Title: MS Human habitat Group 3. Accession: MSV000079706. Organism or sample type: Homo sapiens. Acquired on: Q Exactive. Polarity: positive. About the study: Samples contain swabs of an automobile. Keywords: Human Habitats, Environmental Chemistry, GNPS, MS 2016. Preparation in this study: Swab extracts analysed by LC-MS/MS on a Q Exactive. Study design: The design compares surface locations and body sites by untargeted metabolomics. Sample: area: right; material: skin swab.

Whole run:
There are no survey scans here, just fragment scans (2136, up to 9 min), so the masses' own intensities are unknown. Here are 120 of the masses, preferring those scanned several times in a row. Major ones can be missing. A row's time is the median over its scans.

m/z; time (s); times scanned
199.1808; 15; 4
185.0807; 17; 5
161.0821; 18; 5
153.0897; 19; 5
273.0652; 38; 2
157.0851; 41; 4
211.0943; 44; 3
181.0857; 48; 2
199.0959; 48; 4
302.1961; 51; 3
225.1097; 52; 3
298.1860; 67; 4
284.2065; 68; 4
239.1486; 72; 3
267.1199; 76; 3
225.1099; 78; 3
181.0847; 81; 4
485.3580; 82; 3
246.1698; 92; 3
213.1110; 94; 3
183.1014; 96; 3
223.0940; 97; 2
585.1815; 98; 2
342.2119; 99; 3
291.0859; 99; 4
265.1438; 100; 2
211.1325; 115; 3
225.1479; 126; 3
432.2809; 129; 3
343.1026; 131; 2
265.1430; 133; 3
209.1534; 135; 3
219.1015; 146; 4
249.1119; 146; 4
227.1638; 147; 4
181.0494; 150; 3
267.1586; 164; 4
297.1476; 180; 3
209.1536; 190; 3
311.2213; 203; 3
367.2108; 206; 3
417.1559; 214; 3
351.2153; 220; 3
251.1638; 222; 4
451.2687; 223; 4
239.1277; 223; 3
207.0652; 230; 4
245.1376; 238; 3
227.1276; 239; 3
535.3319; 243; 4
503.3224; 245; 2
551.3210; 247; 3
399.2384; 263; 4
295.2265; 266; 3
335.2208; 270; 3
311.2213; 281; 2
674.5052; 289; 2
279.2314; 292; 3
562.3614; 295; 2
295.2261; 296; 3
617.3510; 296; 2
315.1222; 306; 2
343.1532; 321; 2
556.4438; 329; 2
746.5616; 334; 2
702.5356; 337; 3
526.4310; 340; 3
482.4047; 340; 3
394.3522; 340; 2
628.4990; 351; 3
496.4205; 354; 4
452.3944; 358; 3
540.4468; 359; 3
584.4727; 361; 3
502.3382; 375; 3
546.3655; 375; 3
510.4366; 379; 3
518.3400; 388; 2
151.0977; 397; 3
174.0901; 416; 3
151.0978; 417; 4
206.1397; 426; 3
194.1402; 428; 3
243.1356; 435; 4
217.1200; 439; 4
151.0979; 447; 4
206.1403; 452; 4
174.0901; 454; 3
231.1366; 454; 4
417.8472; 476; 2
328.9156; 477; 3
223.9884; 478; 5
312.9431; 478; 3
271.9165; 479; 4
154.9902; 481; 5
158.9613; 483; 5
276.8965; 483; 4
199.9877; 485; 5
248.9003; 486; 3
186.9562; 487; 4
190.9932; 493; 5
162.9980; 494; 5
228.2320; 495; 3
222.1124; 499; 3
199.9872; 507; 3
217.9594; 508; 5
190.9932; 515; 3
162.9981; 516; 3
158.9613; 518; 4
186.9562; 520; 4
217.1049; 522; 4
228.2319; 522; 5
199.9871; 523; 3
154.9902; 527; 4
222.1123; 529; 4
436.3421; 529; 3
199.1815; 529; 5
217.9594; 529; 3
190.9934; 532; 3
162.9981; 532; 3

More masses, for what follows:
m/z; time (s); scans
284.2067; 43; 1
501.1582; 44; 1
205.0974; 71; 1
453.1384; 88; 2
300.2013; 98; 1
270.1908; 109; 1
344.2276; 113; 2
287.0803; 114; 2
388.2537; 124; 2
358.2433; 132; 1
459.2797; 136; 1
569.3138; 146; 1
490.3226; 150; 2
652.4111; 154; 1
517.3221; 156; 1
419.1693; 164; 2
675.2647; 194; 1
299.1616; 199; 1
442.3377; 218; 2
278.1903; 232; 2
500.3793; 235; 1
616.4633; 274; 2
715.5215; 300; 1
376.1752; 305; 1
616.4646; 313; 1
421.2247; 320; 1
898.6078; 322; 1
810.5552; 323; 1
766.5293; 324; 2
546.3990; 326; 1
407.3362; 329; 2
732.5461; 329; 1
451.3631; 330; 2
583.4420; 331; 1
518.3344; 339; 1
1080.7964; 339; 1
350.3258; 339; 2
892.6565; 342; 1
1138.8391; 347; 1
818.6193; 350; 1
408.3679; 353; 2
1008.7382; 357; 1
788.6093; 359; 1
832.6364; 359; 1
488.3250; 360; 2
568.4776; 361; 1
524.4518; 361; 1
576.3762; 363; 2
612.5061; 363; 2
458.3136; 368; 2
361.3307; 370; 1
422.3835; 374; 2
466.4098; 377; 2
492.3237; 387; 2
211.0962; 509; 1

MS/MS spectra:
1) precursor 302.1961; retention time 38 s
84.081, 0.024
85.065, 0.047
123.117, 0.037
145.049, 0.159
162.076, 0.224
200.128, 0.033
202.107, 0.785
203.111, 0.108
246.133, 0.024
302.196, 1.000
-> [M+H]+ of C15H27NO5, probably CC1(C)CC(O)CC(C)(C)N1CCOC(=O)CCC(=O)O. Estimated probability 0.72.
Assigned peaks:
  m/z 85.065 C5H9O+
  m/z 123.117 C9H15+ (loss of C6H13NO5)
  m/z 145.049 C6H9O4+ from *CCOC(=O)CCC(=O)O
  m/z 162.076 C6H12NO4+ (loss of C9H16O)
  m/z 200.128 C10H18NO3+ (loss of C5H10O2)
  m/z 202.107 C9H16NO4+ (loss of C6H12O)
  m/z 302.196 precursor
Chance of each structure for C15H27NO5 [M+H]+:
  CC1(C)CC(O)CC(C)(C)N1CCOC(=O)CCC(=O)O (0.72)
  none of these (0.28)

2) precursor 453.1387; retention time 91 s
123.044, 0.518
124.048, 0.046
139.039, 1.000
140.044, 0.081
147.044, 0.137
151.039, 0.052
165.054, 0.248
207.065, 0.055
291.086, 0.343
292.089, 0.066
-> Tentatively Catechin 7-O-glucopyranoside, OCC1OC(Oc2cc(O)c3c(c2)OC(c2ccc(O)c(O)c2)C(O)C3)C(O)C(O)C1O or a related isomer (C21H24O11, [M+H]+). Estimated probability 0.50.
Assigned peaks:
  m/z 123.044 C7H7O2+
  m/z 139.039 C7H7O3+
  m/z 147.044 C9H7O2+
  m/z 151.039 C8H7O3+
  m/z 165.054 C9H9O3+
  m/z 207.065 C11H11O4+
  m/z 291.086 C15H15O6+ (loss of C6H10O5)

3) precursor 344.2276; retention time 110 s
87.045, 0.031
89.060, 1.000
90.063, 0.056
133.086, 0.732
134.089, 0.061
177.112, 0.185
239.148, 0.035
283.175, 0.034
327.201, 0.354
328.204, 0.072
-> heptaethylene glycol, OCCOCCOCCOCCOCCOCCOCCO; C14H30O8, [M+NH4]+. No standard was run. Estimated probability 0.96.
Assigned peaks:
  m/z 89.060 C4H9O2+ from *CCOCCO
  m/z 177.112 C8H17O4+ from *CCOCCOCCOCCO
  m/z 327.201 C14H31O8+ (loss of NH3)
Chance of each structure for C14H30O8 [M+NH4]+:
  heptaethylene glycol, OCCOCCOCCOCCOCCOCCOCCO (0.96)
  none of these (0.04)

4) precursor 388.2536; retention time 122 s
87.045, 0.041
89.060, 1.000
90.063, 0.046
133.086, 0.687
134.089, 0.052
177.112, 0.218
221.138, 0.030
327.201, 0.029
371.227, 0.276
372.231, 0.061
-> Octaethylene glycol, OCCOCCOCCOCCOCCOCCOCCOCCO; C16H34O9, [M+NH4]+. No standard was run. Estimated probability 0.90.
Assigned peaks:
  m/z 87.045 C4H7O2+
  m/z 89.060 C4H9O2+ from *CCOCCO
  m/z 177.112 C8H17O4+ from *CCOCCOCCOCCO
  m/z 371.227 C16H35O9+ (loss of NH3)
Chance of each structure for C16H34O9 [M+NH4]+:
  Octaethylene glycol, OCCOCCOCCOCCOCCOCCOCCOCCO (0.90)
  none of these (0.10)

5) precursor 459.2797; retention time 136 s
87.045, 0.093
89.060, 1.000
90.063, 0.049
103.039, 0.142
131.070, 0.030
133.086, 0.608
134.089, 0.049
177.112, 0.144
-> decaethylene glycol, OCCOCCOCCOCCOCCOCCOCCOCCOCCOCCO; C20H42O11, [M+H]+. No standard was run. Estimated probability 0.90.
Assigned peaks:
  m/z 87.045 C4H7O2+
  m/z 89.060 C4H9O2+ from *CCOCCO
  m/z 103.039 C4H7O3+
  m/z 177.112 C8H17O4+ from *CCOCCOCCOCCO
Chance of each structure for C20H42O11 [M+H]+:
  decaethylene glycol, OCCOCCOCCOCCOCCOCCOCCOCCOCCOCCO (0.90)
  none of these (0.10)

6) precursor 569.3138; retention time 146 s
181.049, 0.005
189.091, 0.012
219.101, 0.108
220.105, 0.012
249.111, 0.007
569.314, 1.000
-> [M+Na]+ of C24H50O13, probably dodecaethylene glycol, OCCOCCOCCOCCOCCOCCOCCOCCOCCOCCOCCOCCO. This ion alone may not settle the call. Estimated probability 0.78.
Assigned peaks:
  m/z 181.049 C9H9O4+
  m/z 189.091 C12H13O2+
  m/z 219.101 C13H15O3+
  m/z 249.111 C14H17O4+
  m/z 569.314 precursor

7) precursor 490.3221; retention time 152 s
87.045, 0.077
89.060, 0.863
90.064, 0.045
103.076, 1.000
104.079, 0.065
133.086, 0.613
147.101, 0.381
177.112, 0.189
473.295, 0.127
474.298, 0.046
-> [M+NH4]+ of C21H44O11, probably COCCOCCOCCOCCOCCOCCOCCOCCOCCOCCO. Estimated probability 0.75.
Assigned peaks:
  m/z 87.045 C4H7O2+
  m/z 89.060 C4H9O2+
  m/z 103.076 C5H11O2+ from *CCOCCOC
  m/z 147.101 C7H15O3+ from *CCOCCOCCOC
  m/z 177.112 C8H17O4+
  m/z 473.295 C21H45O11+ (loss of NH3)
Chance of each structure for C21H44O11 [M+NH4]+:
  COCCOCCOCCOCCOCCOCCOCCOCCOCCOCCO (0.75)
  none of these (0.25)

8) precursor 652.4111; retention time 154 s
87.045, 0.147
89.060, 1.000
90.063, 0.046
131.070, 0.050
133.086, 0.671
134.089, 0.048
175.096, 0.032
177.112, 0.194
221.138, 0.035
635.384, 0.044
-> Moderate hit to HO-PEG14-OH, C(COCCOCCOCCOCCOCCO)OCCOCCOCCOCCOCCOCCOCCOCCO; C28H58O15 as [M+NH4]+. The formula is firmer than the structure.
Assigned peaks:
  m/z 87.045 C4H7O2+
  m/z 89.060 C4H9O2+
  m/z 131.070 C6H11O3+
  m/z 175.096 C8H15O4+
  m/z 177.112 C8H17O4+
  m/z 221.138 C10H21O5+

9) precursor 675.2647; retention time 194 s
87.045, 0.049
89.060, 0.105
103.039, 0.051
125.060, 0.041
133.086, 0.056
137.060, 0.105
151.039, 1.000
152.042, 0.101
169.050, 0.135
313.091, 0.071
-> Tentatively COc1cc(CC(CO)C(CO)Cc2ccc(OC3OC(COC(=O)c4ccc(O)c(OC)c4)C(O)C(O)C3O)c(OC)c2)ccc1O or a related isomer (C34H42O14, [M+H]+). Estimated probability 0.52. Class: Lignan glycosides.
Assigned peaks:
  m/z 87.045 C4H7O2+
  m/z 89.060 C4H9O2+
  m/z 103.039 C4H7O3+
  m/z 125.060 C7H9O2+
  m/z 137.060 C8H9O2+
  m/z 151.039 C8H7O3+
  m/z 169.050 C8H9O4+
  m/z 313.091 C14H17O8+
Chance of each structure for C34H42O14 [M+H]+:
  COc1cc(CC(CO)C(CO)Cc2ccc(OC3OC(COC(=O)c4ccc(O)c(OC)c4)C(O)C(O)C3O)c(OC)c2)ccc1O (0.41)
  none of these (0.59)

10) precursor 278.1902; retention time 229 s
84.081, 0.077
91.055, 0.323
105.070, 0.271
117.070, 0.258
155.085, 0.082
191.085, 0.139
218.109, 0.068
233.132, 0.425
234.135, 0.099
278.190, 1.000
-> [M+H]+ of Amitriptyline (C20H23N); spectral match. c1cccc2c1C(=CCCN(C)C)c1ccccc1CC2.
Assigned peaks:
  m/z 84.081 C5H10N+ (loss of C15H14)
  m/z 91.055 C7H7+ benzyl/tropylium
  m/z 105.070 C8H9+ (loss of C12H15N)
  m/z 117.070 C9H9+ (loss of C11H15N)
  m/z 155.085 C12H11+ (loss of C8H13N)
  m/z 191.085 C15H11+ (loss of C5H13N)
  m/z 218.109 C17H14+•
  m/z 233.132 C18H17+ (loss of C2H7N)
  m/z 278.190 precursor

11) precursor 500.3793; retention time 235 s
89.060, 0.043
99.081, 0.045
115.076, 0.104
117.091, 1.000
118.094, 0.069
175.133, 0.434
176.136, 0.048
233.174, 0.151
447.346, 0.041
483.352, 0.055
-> [M+NH4]+ of C24H50O9, probably PPG (8), CC(O)COC(C)COC(C)COC(C)COC(C)COC(C)COC(C)COC(C)CO. Estimated probability 0.77. Class: Organooxygen compounds.
Assigned peaks:
  m/z 89.060 C4H9O2+ from *COC(C)CO
  m/z 99.081 C6H11O+
  m/z 115.076 C6H11O2+
  m/z 117.091 C6H13O2+
  m/z 175.133 C9H19O3+
  m/z 233.174 C12H25O4+
  m/z 483.352 C24H51O9+ (loss of NH3)
Chance of each structure for C24H50O9 [M+NH4]+:
  PPG (8), CC(O)COC(C)COC(C)COC(C)COC(C)COC(C)COC(C)COC(C)CO (0.77)
  OCCCOCCCOCCCOCCCOCCCOCCCOCCCOCCCO (0.05)
  CC(O)COC(C)COC(C)COC(C)COCC(C)OCC(C)OCC(C)OCC(C)O (0.04)
  none of these (0.14)

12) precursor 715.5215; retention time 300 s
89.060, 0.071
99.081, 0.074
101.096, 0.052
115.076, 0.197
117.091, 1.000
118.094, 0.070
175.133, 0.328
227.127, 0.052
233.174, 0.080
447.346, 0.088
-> Tentatively PPG (12), CC(O)COC(C)COC(C)COC(C)COC(C)COC(C)COC(C)COC(C)COC(C)COC(C)COC(C)COC(C)CO (C36H74O13, [M+H]+). Estimated probability 0.66. Class: Organooxygen compounds.
Assigned peaks:
  m/z 89.060 C4H9O2+
  m/z 99.081 C6H11O+
  m/z 101.096 C6H13O+
  m/z 115.076 C6H11O2+
  m/z 117.091 C6H13O2+
  m/z 175.133 C9H19O3+
  m/z 233.174 C12H25O4+
Chance of each structure for C36H74O13 [M+H]+:
  PPG (12), CC(O)COC(C)COC(C)COC(C)COC(C)COC(C)COC(C)COC(C)COC(C)COC(C)COC(C)COC(C)CO (0.66)
  none of these (0.34)

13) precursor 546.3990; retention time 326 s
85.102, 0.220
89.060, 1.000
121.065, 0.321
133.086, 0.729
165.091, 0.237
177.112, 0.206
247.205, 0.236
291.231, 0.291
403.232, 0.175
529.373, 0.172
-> Tentatively CCCCCCCCCc1ccc(OCCOCCOCCOCCOCCOCCOCCO)cc1 or a related isomer (C29H52O8, [M+NH4]+). Estimated probability 0.52. Class: Benzene and substituted derivatives.
Assigned peaks:
  m/z 85.102 C6H13+
  m/z 121.065 C8H9O+
  m/z 165.091 C10H13O2+
  m/z 247.205 C17H27O+
  m/z 291.231 C19H31O2+
  m/z 403.232 C20H35O8+ (loss of C9H21N)
  m/z 529.373 C29H53O8+ (loss of NH3)
Chance of each structure for C29H52O8 [M+NH4]+:
  CCCCCCCCCc1ccc(OCCOCCOCCOCCOCCOCCOCCO)cc1 (0.22)
  CCCCCCC(C)(C)c1ccc(OCCOCCOCCOCCOCCOCCOCCO)cc1 (0.18)
  none of these (0.60)

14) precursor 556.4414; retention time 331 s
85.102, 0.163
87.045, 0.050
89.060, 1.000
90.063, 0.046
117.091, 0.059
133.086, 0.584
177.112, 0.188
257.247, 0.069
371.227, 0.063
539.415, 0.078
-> Tentatively Octaethylene glycol monododecyl ether, CCCCCCCCCCCCOCCOCCOCCOCCOCCOCCOCCOCCO or a related isomer (C28H58O9, [M+NH4]+). Estimated probability 0.58.
Assigned peaks:
  m/z 85.102 C6H13+
  m/z 87.045 C4H7O2+
  m/z 89.060 C4H9O2+
  m/z 117.091 C6H13O2+
  m/z 177.112 C8H17O4+
  m/z 257.247 C16H33O2+
  m/z 371.227 C16H35O9+ (loss of C12H27N)
  m/z 539.415 C28H59O9+ (loss of NH3)

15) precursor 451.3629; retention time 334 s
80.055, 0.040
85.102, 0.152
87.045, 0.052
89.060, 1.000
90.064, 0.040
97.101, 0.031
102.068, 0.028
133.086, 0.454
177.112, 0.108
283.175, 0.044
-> Tentatively Hexaethylene glycol monododecyl ether, CCCCCCCCCCCCOCCOCCOCCOCCOCCOCCO or a related isomer (C24H50O7, [M+H]+). Estimated probability 0.57. Class: Organooxygen compounds.
Assigned peaks:
  m/z 85.102 C6H13+
  m/z 87.045 C4H7O2+
  m/z 283.175 C12H27O7+ (loss of C12H24)

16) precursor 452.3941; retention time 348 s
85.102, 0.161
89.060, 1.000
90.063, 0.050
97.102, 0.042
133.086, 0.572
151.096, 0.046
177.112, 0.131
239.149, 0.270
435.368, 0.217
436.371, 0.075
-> Tentatively CCCCCCCCCCCCCCOCCOCCOCCOCCOCCO or a related isomer (C24H50O6, [M+NH4]+). Estimated probability 0.55. Class: Organooxygen compounds.
Assigned peaks:
  m/z 85.102 C6H13+
  m/z 97.102 C7H13+
  m/z 151.096 C6H15O4+
  m/z 239.149 C10H23O6+
  m/z 435.368 C24H51O6+ (loss of NH3)

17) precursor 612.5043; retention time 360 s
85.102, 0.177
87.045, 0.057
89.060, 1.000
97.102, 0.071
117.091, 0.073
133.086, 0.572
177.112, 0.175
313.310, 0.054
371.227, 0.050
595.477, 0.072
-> Tentatively CCCCCCCCCCCCCCCCOCCOCCOCCOCCOCCOCCOCCOCCO or a related isomer (C32H66O9, [M+NH4]+). Estimated probability 0.54.
Assigned peaks:
  m/z 85.102 C6H13+
  m/z 87.045 C4H7O2+
  m/z 97.102 C7H13+
  m/z 117.091 C6H13O2+
  m/z 313.310 C20H41O2+
  m/z 371.227 C16H35O9+
  m/z 595.477 C32H67O9+ (loss of NH3)

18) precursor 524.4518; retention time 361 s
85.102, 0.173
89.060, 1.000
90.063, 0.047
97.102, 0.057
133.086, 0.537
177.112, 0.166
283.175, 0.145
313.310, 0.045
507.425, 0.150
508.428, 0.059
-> Tentatively CCCCCCCCCCCCCCCCOCCOCCOCCOCCOCCOCCO or a related isomer (C28H58O7, [M+NH4]+). Estimated probability 0.57.
Assigned peaks:
  m/z 85.102 C6H13+
  m/z 97.102 C7H13+
  m/z 283.175 C12H27O7+
  m/z 507.425 C28H59O7+ (loss of NH3)

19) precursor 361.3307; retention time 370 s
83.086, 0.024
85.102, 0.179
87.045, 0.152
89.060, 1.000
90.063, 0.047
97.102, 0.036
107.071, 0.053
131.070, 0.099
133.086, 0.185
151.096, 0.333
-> Tentatively 2-[2-(2-pentadecoxyethoxy)ethoxy]ethanol, CCCCCCCCCCCCCCCOCCOCCOCCO or a related isomer (C21H44O4, [M+H]+). Estimated probability 0.54. Class: Organooxygen compounds.
Assigned peaks:
  m/z 85.102 C6H13+
  m/z 87.045 C4H7O2+
  m/z 107.071 C4H11O3+
  m/z 131.070 C6H11O3+
  m/z 151.096 C6H15O4+

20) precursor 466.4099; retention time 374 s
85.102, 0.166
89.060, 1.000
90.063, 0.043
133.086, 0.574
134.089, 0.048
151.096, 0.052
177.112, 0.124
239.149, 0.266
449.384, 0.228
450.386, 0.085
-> Tentatively CCCCCCCCCCCCCCCOCCOCCOCCOCCOCCO or a related isomer (C25H52O6, [M+NH4]+). Estimated probability 0.54.
Assigned peaks:
  m/z 85.102 C6H13+
  m/z 151.096 C6H15O4+
  m/z 239.149 C10H23O6+
  m/z 449.384 C25H53O6+ (loss of NH3)

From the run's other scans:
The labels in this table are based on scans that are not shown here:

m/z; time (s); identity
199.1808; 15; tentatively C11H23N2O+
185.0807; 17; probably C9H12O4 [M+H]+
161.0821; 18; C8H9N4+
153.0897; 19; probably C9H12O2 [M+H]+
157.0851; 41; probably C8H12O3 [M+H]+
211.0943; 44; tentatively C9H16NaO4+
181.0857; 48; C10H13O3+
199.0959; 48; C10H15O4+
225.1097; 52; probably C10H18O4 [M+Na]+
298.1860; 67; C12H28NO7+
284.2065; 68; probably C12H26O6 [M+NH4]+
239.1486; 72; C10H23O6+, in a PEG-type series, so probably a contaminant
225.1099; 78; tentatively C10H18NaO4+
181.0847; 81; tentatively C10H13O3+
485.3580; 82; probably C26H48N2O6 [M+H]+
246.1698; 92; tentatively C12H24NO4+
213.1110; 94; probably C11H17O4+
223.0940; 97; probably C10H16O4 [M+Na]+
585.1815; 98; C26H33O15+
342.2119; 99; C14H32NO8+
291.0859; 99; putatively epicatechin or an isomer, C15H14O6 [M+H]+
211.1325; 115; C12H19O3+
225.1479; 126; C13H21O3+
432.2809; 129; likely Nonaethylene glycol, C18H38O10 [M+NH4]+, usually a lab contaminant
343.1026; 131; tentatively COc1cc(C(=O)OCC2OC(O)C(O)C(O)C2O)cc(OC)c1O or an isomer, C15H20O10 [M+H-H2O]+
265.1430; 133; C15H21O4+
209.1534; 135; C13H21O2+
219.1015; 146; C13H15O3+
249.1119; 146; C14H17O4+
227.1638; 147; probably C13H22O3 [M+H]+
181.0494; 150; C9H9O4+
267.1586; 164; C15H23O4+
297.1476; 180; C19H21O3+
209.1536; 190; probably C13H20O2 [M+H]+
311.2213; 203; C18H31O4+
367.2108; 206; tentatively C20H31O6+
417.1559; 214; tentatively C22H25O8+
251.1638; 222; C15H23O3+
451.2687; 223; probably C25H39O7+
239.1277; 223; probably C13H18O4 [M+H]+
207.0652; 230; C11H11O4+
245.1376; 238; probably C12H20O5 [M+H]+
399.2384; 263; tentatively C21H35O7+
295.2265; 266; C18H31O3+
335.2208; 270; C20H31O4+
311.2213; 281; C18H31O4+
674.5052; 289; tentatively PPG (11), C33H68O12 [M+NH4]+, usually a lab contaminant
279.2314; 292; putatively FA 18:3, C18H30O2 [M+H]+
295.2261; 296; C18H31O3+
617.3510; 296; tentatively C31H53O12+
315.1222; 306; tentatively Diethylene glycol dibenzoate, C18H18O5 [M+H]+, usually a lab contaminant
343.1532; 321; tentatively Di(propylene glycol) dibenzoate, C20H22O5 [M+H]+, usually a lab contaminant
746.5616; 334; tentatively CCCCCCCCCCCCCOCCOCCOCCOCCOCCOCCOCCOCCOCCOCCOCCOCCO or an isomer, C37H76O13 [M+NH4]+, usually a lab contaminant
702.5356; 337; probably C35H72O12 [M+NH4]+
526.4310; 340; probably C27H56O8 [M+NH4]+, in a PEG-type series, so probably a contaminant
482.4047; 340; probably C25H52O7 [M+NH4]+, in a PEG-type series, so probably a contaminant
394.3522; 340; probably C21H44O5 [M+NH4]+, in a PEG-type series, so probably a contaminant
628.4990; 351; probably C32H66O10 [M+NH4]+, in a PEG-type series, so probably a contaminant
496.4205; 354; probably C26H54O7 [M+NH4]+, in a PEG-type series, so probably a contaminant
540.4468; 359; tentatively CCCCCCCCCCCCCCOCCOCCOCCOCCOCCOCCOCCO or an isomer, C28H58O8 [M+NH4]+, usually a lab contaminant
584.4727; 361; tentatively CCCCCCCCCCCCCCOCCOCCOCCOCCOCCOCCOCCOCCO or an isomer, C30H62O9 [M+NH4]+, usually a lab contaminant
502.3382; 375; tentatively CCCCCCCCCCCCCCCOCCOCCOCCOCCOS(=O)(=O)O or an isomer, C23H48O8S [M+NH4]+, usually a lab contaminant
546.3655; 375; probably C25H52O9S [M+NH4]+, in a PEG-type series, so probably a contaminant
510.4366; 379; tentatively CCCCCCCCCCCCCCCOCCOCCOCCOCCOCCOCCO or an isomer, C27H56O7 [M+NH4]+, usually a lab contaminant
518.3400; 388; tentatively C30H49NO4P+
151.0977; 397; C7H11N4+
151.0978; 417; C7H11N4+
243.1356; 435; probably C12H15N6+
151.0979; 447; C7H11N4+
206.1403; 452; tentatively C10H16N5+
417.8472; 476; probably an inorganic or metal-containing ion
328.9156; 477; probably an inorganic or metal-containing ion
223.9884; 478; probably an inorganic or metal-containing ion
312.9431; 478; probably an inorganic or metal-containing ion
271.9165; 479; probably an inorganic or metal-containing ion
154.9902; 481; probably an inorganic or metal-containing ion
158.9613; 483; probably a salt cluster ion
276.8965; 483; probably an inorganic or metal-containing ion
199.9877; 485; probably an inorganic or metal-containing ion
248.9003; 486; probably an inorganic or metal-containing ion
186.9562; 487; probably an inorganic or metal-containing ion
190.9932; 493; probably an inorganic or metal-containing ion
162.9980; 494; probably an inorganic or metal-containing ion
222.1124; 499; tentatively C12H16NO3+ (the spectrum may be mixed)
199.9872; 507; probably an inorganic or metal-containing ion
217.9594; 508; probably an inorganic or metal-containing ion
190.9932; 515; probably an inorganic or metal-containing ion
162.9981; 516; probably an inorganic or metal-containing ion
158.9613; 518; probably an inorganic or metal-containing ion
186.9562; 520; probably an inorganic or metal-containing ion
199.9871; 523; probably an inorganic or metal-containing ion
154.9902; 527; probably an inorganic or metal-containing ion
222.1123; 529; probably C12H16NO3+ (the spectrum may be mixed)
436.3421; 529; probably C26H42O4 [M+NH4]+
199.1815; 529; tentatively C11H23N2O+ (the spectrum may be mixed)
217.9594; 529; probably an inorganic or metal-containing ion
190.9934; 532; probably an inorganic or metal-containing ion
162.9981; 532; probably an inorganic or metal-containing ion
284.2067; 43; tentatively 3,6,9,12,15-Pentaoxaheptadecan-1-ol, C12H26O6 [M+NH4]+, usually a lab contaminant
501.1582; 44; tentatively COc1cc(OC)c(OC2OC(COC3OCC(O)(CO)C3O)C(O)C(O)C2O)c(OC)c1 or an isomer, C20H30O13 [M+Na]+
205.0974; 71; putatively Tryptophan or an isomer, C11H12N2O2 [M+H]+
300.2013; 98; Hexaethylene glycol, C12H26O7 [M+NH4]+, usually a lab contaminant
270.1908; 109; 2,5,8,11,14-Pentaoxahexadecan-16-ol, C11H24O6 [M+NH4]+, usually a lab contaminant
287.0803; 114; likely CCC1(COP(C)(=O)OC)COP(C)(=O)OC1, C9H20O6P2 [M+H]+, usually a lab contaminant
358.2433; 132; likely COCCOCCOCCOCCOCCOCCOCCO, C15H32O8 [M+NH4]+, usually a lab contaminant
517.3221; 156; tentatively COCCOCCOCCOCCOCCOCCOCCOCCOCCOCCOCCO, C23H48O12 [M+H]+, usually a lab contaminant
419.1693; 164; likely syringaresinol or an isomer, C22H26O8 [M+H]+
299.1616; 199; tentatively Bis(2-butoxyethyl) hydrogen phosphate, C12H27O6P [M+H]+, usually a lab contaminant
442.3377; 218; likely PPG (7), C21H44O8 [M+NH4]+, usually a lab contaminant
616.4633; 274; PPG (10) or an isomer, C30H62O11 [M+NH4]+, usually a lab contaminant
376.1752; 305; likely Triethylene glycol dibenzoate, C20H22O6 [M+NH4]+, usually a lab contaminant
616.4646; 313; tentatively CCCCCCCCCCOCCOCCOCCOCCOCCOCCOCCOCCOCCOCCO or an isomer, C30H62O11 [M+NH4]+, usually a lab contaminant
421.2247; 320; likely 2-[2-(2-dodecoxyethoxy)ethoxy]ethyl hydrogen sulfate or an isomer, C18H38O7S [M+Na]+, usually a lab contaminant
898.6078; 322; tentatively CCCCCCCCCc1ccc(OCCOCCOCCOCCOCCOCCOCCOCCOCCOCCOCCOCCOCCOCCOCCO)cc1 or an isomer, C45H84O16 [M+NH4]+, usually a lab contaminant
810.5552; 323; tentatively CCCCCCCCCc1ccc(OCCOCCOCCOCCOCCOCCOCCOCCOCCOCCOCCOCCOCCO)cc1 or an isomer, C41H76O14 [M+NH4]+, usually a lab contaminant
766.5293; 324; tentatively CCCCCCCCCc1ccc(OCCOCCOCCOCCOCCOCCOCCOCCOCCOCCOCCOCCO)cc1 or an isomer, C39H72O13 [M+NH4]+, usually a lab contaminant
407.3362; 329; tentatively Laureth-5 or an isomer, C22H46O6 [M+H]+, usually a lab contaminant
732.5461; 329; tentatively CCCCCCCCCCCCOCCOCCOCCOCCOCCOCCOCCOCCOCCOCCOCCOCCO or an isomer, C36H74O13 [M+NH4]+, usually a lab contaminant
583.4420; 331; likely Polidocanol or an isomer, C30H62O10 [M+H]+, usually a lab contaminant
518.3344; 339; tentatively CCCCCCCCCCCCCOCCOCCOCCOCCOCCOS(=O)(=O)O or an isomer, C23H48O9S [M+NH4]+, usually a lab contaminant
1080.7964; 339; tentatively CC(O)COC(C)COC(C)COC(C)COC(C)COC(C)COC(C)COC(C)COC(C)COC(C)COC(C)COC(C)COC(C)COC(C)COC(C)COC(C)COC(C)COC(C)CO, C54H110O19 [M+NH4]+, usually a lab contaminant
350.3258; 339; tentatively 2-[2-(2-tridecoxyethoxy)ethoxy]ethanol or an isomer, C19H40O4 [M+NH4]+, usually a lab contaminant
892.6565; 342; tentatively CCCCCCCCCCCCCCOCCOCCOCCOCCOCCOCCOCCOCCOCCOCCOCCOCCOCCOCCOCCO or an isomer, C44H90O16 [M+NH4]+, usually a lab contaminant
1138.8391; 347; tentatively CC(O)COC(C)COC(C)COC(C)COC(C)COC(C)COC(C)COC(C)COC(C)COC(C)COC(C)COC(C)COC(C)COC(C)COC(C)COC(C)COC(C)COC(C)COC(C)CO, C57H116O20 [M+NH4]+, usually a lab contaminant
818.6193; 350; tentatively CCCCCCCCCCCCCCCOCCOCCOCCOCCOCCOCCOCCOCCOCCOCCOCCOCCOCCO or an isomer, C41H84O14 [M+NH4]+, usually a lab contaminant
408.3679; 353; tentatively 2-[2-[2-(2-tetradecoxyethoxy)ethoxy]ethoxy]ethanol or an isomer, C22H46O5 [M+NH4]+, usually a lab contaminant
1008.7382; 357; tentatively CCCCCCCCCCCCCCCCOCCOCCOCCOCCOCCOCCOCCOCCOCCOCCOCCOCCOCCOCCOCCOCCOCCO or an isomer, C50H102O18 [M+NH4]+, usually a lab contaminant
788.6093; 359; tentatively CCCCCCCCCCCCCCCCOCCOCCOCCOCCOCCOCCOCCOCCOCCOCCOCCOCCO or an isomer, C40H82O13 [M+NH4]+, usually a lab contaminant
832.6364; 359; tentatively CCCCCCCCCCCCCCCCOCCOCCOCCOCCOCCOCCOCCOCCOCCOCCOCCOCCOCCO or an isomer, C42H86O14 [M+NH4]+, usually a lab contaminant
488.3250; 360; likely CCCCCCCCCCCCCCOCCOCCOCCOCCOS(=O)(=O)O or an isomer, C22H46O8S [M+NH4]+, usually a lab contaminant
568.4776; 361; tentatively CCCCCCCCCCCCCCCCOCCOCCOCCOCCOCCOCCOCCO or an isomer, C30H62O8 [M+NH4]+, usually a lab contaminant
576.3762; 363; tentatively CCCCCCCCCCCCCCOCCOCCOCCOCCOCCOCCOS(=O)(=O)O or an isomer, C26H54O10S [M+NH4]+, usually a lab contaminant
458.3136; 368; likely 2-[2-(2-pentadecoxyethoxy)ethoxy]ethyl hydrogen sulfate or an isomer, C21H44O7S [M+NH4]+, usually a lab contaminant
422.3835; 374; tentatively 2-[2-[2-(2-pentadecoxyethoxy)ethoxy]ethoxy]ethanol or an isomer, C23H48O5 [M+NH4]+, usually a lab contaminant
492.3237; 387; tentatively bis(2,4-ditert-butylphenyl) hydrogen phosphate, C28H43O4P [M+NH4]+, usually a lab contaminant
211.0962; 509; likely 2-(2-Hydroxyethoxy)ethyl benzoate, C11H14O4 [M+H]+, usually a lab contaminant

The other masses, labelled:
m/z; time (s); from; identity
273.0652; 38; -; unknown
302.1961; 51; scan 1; likely CC1(C)CC(O)CC(C)(C)N1CCOC(=O)CCC(=O)O, C15H27NO5 [M+H]+, usually a lab contaminant
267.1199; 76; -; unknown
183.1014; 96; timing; probably [M+H-H2O]+ of the molecule that gives 223.0940 (C10H16O4)
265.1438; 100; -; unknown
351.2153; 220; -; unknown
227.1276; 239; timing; probably [M+H-H2O]+ of the molecule that gives 245.1376 (C12H20O5)
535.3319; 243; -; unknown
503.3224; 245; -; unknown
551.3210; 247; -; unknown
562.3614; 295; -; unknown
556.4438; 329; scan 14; tentatively Octaethylene glycol monododecyl ether or an isomer, C28H58O9 [M+NH4]+, usually a lab contaminant
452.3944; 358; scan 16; tentatively CCCCCCCCCCCCCCOCCOCCOCCOCCOCCO or an isomer, C24H50O6 [M+NH4]+, usually a lab contaminant
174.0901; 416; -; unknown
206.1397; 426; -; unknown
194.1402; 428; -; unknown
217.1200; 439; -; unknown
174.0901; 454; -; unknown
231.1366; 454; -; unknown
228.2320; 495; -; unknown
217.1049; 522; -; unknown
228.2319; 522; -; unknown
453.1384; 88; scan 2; tentatively Catechin 7-O-glucopyranoside or an isomer, C21H24O11 [M+H]+
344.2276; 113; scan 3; heptaethylene glycol, C14H30O8 [M+NH4]+, usually a lab contaminant
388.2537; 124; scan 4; Octaethylene glycol, C16H34O9 [M+NH4]+, usually a lab contaminant
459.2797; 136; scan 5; decaethylene glycol, C20H42O11 [M+H]+, usually a lab contaminant
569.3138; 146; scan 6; likely dodecaethylene glycol, C24H50O13 [M+Na]+, usually a lab contaminant
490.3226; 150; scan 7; likely COCCOCCOCCOCCOCCOCCOCCOCCOCCOCCO, C21H44O11 [M+NH4]+, usually a lab contaminant
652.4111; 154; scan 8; tentatively HO-PEG14-OH or an isomer, C28H58O15 [M+NH4]+, usually a lab contaminant
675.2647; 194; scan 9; tentatively COc1cc(CC(CO)C(CO)Cc2ccc(OC3OC(COC(=O)c4ccc(O)c(OC)c4)C(O)C(O)C3O)c(OC)c2)ccc1O or an isomer, C34H42O14 [M+H]+
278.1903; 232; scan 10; putatively Amitriptyline, C20H23N [M+H]+
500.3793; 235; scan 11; likely PPG (8), C24H50O9 [M+NH4]+, usually a lab contaminant
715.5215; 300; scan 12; tentatively PPG (12), C36H74O13 [M+H]+, usually a lab contaminant
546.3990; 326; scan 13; tentatively CCCCCCCCCc1ccc(OCCOCCOCCOCCOCCOCCOCCO)cc1 or an isomer, C29H52O8 [M+NH4]+, usually a lab contaminant
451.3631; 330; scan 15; tentatively Hexaethylene glycol monododecyl ether or an isomer, C24H50O7 [M+H]+, usually a lab contaminant
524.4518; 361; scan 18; tentatively CCCCCCCCCCCCCCCCOCCOCCOCCOCCOCCOCCO or an isomer, C28H58O7 [M+NH4]+, usually a lab contaminant
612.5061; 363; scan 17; tentatively CCCCCCCCCCCCCCCCOCCOCCOCCOCCOCCOCCOCCOCCO or an isomer, C32H66O9 [M+NH4]+, usually a lab contaminant
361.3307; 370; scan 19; tentatively 2-[2-(2-pentadecoxyethoxy)ethoxy]ethanol or an isomer, C21H44O4 [M+H]+, usually a lab contaminant
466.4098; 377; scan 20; tentatively CCCCCCCCCCCCCCCOCCOCCOCCOCCOCCO or an isomer, C25H52O6 [M+NH4]+, usually a lab contaminant

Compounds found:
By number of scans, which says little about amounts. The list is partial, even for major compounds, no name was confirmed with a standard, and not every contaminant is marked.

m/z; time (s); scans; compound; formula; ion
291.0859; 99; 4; putatively epicatechin or an isomer; C15H14O6; [M+H]+
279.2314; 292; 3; putatively FA 18:3; C18H30O2; [M+H]+
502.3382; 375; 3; tentatively CCCCCCCCCCCCCCCOCCOCCOCCOCCOS(=O)(=O)O or an isomer, usually a lab contaminant; C23H48O8S; [M+NH4]+
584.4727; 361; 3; tentatively CCCCCCCCCCCCCCOCCOCCOCCOCCOCCOCCOCCOCCO or an isomer, usually a lab contaminant; C30H62O9; [M+NH4]+
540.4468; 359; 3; tentatively CCCCCCCCCCCCCCOCCOCCOCCOCCOCCOCCOCCO or an isomer, usually a lab contaminant; C28H58O8; [M+NH4]+
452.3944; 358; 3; tentatively CCCCCCCCCCCCCCOCCOCCOCCOCCOCCO or an isomer, usually a lab contaminant; C24H50O6; [M+NH4]+
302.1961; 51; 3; likely CC1(C)CC(O)CC(C)(C)N1CCOC(=O)CCC(=O)O, usually a lab contaminant; C15H27NO5; [M+H]+
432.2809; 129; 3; likely Nonaethylene glycol, usually a lab contaminant; C18H38O10; [M+NH4]+
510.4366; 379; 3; tentatively CCCCCCCCCCCCCCCOCCOCCOCCOCCOCCOCCO or an isomer, usually a lab contaminant; C27H56O7; [M+NH4]+
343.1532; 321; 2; tentatively Di(propylene glycol) dibenzoate, usually a lab contaminant; C20H22O5; [M+H]+
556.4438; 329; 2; tentatively Octaethylene glycol monododecyl ether or an isomer, usually a lab contaminant; C28H58O9; [M+NH4]+
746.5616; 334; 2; tentatively CCCCCCCCCCCCCOCCOCCOCCOCCOCCOCCOCCOCCOCCOCCOCCOCCO or an isomer, usually a lab contaminant; C37H76O13; [M+NH4]+
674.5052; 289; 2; tentatively PPG (11), usually a lab contaminant; C33H68O12; [M+NH4]+
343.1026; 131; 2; tentatively COc1cc(C(=O)OCC2OC(O)C(O)C(O)C2O)cc(OC)c1O or an isomer; C15H20O10; [M+H-H2O]+
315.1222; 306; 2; tentatively Diethylene glycol dibenzoate, usually a lab contaminant; C18H18O5; [M+H]+
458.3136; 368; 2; likely 2-[2-(2-pentadecoxyethoxy)ethoxy]ethyl hydrogen sulfate or an isomer, usually a lab contaminant; C21H44O7S; [M+NH4]+
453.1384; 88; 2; tentatively Catechin 7-O-glucopyranoside or an isomer; C21H24O11; [M+H]+
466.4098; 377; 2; tentatively CCCCCCCCCCCCCCCOCCOCCOCCOCCOCCO or an isomer, usually a lab contaminant; C25H52O6; [M+NH4]+
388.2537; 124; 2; Octaethylene glycol, usually a lab contaminant; C16H34O9; [M+NH4]+
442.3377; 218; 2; likely PPG (7), usually a lab contaminant; C21H44O8; [M+NH4]+
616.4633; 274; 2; PPG (10) or an isomer, usually a lab contaminant; C30H62O11; [M+NH4]+
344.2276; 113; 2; heptaethylene glycol, usually a lab contaminant; C14H30O8; [M+NH4]+
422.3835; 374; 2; tentatively 2-[2-[2-(2-pentadecoxyethoxy)ethoxy]ethoxy]ethanol or an isomer, usually a lab contaminant; C23H48O5; [M+NH4]+
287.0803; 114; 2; likely CCC1(COP(C)(=O)OC)COP(C)(=O)OC1, usually a lab contaminant; C9H20O6P2; [M+H]+
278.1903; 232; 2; putatively Amitriptyline; C20H23N; [M+H]+
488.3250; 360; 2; likely CCCCCCCCCCCCCCOCCOCCOCCOCCOS(=O)(=O)O or an isomer, usually a lab contaminant; C22H46O8S; [M+NH4]+
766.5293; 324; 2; tentatively CCCCCCCCCc1ccc(OCCOCCOCCOCCOCCOCCOCCOCCOCCOCCOCCOCCO)cc1 or an isomer, usually a lab contaminant; C39H72O13; [M+NH4]+
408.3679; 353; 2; tentatively 2-[2-[2-(2-tetradecoxyethoxy)ethoxy]ethoxy]ethanol or an isomer, usually a lab contaminant; C22H46O5; [M+NH4]+
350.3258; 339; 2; tentatively 2-[2-(2-tridecoxyethoxy)ethoxy]ethanol or an isomer, usually a lab contaminant; C19H40O4; [M+NH4]+
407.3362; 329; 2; tentatively Laureth-5 or an isomer, usually a lab contaminant; C22H46O6; [M+H]+
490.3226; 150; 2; likely COCCOCCOCCOCCOCCOCCOCCOCCOCCOCCO, usually a lab contaminant; C21H44O11; [M+NH4]+
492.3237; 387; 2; tentatively bis(2,4-ditert-butylphenyl) hydrogen phosphate, usually a lab contaminant; C28H43O4P; [M+NH4]+
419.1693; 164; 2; likely syringaresinol or an isomer; C22H26O8; [M+H]+
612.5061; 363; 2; tentatively CCCCCCCCCCCCCCCCOCCOCCOCCOCCOCCOCCOCCOCCO or an isomer, usually a lab contaminant; C32H66O9; [M+NH4]+
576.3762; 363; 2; tentatively CCCCCCCCCCCCCCOCCOCCOCCOCCOCCOCCOS(=O)(=O)O or an isomer, usually a lab contaminant; C26H54O10S; [M+NH4]+
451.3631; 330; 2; tentatively Hexaethylene glycol monododecyl ether or an isomer, usually a lab contaminant; C24H50O7; [M+H]+
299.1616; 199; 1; tentatively Bis(2-butoxyethyl) hydrogen phosphate, usually a lab contaminant; C12H27O6P; [M+H]+
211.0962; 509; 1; likely 2-(2-Hydroxyethoxy)ethyl benzoate, usually a lab contaminant; C11H14O4; [M+H]+
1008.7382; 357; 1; tentatively CCCCCCCCCCCCCCCCOCCOCCOCCOCCOCCOCCOCCOCCOCCOCCOCCOCCOCCOCCOCCOCCOCCO or an isomer, usually a lab contaminant; C50H102O18; [M+NH4]+
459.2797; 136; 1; decaethylene glycol, usually a lab contaminant; C20H42O11; [M+H]+
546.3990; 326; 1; tentatively CCCCCCCCCc1ccc(OCCOCCOCCOCCOCCOCCOCCO)cc1 or an isomer, usually a lab contaminant; C29H52O8; [M+NH4]+
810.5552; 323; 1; tentatively CCCCCCCCCc1ccc(OCCOCCOCCOCCOCCOCCOCCOCCOCCOCCOCCOCCOCCO)cc1 or an isomer, usually a lab contaminant; C41H76O14; [M+NH4]+
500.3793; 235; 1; likely PPG (8), usually a lab contaminant; C24H50O9; [M+NH4]+
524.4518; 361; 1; tentatively CCCCCCCCCCCCCCCCOCCOCCOCCOCCOCCOCCO or an isomer, usually a lab contaminant; C28H58O7; [M+NH4]+
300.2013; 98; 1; Hexaethylene glycol, usually a lab contaminant; C12H26O7; [M+NH4]+
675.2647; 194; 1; tentatively COc1cc(CC(CO)C(CO)Cc2ccc(OC3OC(COC(=O)c4ccc(O)c(OC)c4)C(O)C(O)C3O)c(OC)c2)ccc1O or an isomer; C34H42O14; [M+H]+
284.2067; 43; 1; tentatively 3,6,9,12,15-Pentaoxaheptadecan-1-ol, usually a lab contaminant; C12H26O6; [M+NH4]+
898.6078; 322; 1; tentatively CCCCCCCCCc1ccc(OCCOCCOCCOCCOCCOCCOCCOCCOCCOCCOCCOCCOCCOCCOCCO)cc1 or an isomer, usually a lab contaminant; C45H84O16; [M+NH4]+
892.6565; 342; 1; tentatively CCCCCCCCCCCCCCOCCOCCOCCOCCOCCOCCOCCOCCOCCOCCOCCOCCOCCOCCOCCO or an isomer, usually a lab contaminant; C44H90O16; [M+NH4]+
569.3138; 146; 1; likely dodecaethylene glycol, usually a lab contaminant; C24H50O13; [M+Na]+
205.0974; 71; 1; putatively Tryptophan or an isomer; C11H12N2O2; [M+H]+
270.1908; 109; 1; 2,5,8,11,14-Pentaoxahexadecan-16-ol, usually a lab contaminant; C11H24O6; [M+NH4]+
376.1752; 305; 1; likely Triethylene glycol dibenzoate, usually a lab contaminant; C20H22O6; [M+NH4]+
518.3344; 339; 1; tentatively CCCCCCCCCCCCCOCCOCCOCCOCCOCCOS(=O)(=O)O or an isomer, usually a lab contaminant; C23H48O9S; [M+NH4]+
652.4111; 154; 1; tentatively HO-PEG14-OH or an isomer, usually a lab contaminant; C28H58O15; [M+NH4]+
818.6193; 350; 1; tentatively CCCCCCCCCCCCCCCOCCOCCOCCOCCOCCOCCOCCOCCOCCOCCOCCOCCOCCO or an isomer, usually a lab contaminant; C41H84O14; [M+NH4]+
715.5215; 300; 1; tentatively PPG (12), usually a lab contaminant; C36H74O13; [M+H]+
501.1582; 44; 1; tentatively COc1cc(OC)c(OC2OC(COC3OCC(O)(CO)C3O)C(O)C(O)C2O)c(OC)c1 or an isomer; C20H30O13; [M+Na]+
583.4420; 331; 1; likely Polidocanol or an isomer, usually a lab contaminant; C30H62O10; [M+H]+
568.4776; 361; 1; tentatively CCCCCCCCCCCCCCCCOCCOCCOCCOCCOCCOCCOCCO or an isomer, usually a lab contaminant; C30H62O8; [M+NH4]+
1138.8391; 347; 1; tentatively CC(O)COC(C)COC(C)COC(C)COC(C)COC(C)COC(C)COC(C)COC(C)COC(C)COC(C)COC(C)COC(C)COC(C)COC(C)COC(C)COC(C)COC(C)COC(C)CO, usually a lab contaminant; C57H116O20; [M+NH4]+
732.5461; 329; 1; tentatively CCCCCCCCCCCCOCCOCCOCCOCCOCCOCCOCCOCCOCCOCCOCCOCCO or an isomer, usually a lab contaminant; C36H74O13; [M+NH4]+
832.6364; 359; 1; tentatively CCCCCCCCCCCCCCCCOCCOCCOCCOCCOCCOCCOCCOCCOCCOCCOCCOCCOCCO or an isomer, usually a lab contaminant; C42H86O14; [M+NH4]+
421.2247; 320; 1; likely 2-[2-(2-dodecoxyethoxy)ethoxy]ethyl hydrogen sulfate or an isomer, usually a lab contaminant; C18H38O7S; [M+Na]+
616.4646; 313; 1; tentatively CCCCCCCCCCOCCOCCOCCOCCOCCOCCOCCOCCOCCOCCO or an isomer, usually a lab contaminant; C30H62O11; [M+NH4]+
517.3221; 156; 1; tentatively COCCOCCOCCOCCOCCOCCOCCOCCOCCOCCOCCO, usually a lab contaminant; C23H48O12; [M+H]+
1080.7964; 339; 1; tentatively CC(O)COC(C)COC(C)COC(C)COC(C)COC(C)COC(C)COC(C)COC(C)COC(C)COC(C)COC(C)COC(C)COC(C)COC(C)COC(C)COC(C)COC(C)CO, usually a lab contaminant; C54H110O19; [M+NH4]+
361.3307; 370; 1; tentatively 2-[2-(2-pentadecoxyethoxy)ethoxy]ethanol or an isomer, usually a lab contaminant; C21H44O4; [M+H]+
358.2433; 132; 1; likely COCCOCCOCCOCCOCCOCCOCCO, usually a lab contaminant; C15H32O8; [M+NH4]+
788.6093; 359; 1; tentatively CCCCCCCCCCCCCCCCOCCOCCOCCOCCOCCOCCOCCOCCOCCOCCOCCOCCO or an isomer, usually a lab contaminant; C40H82O13; [M+NH4]+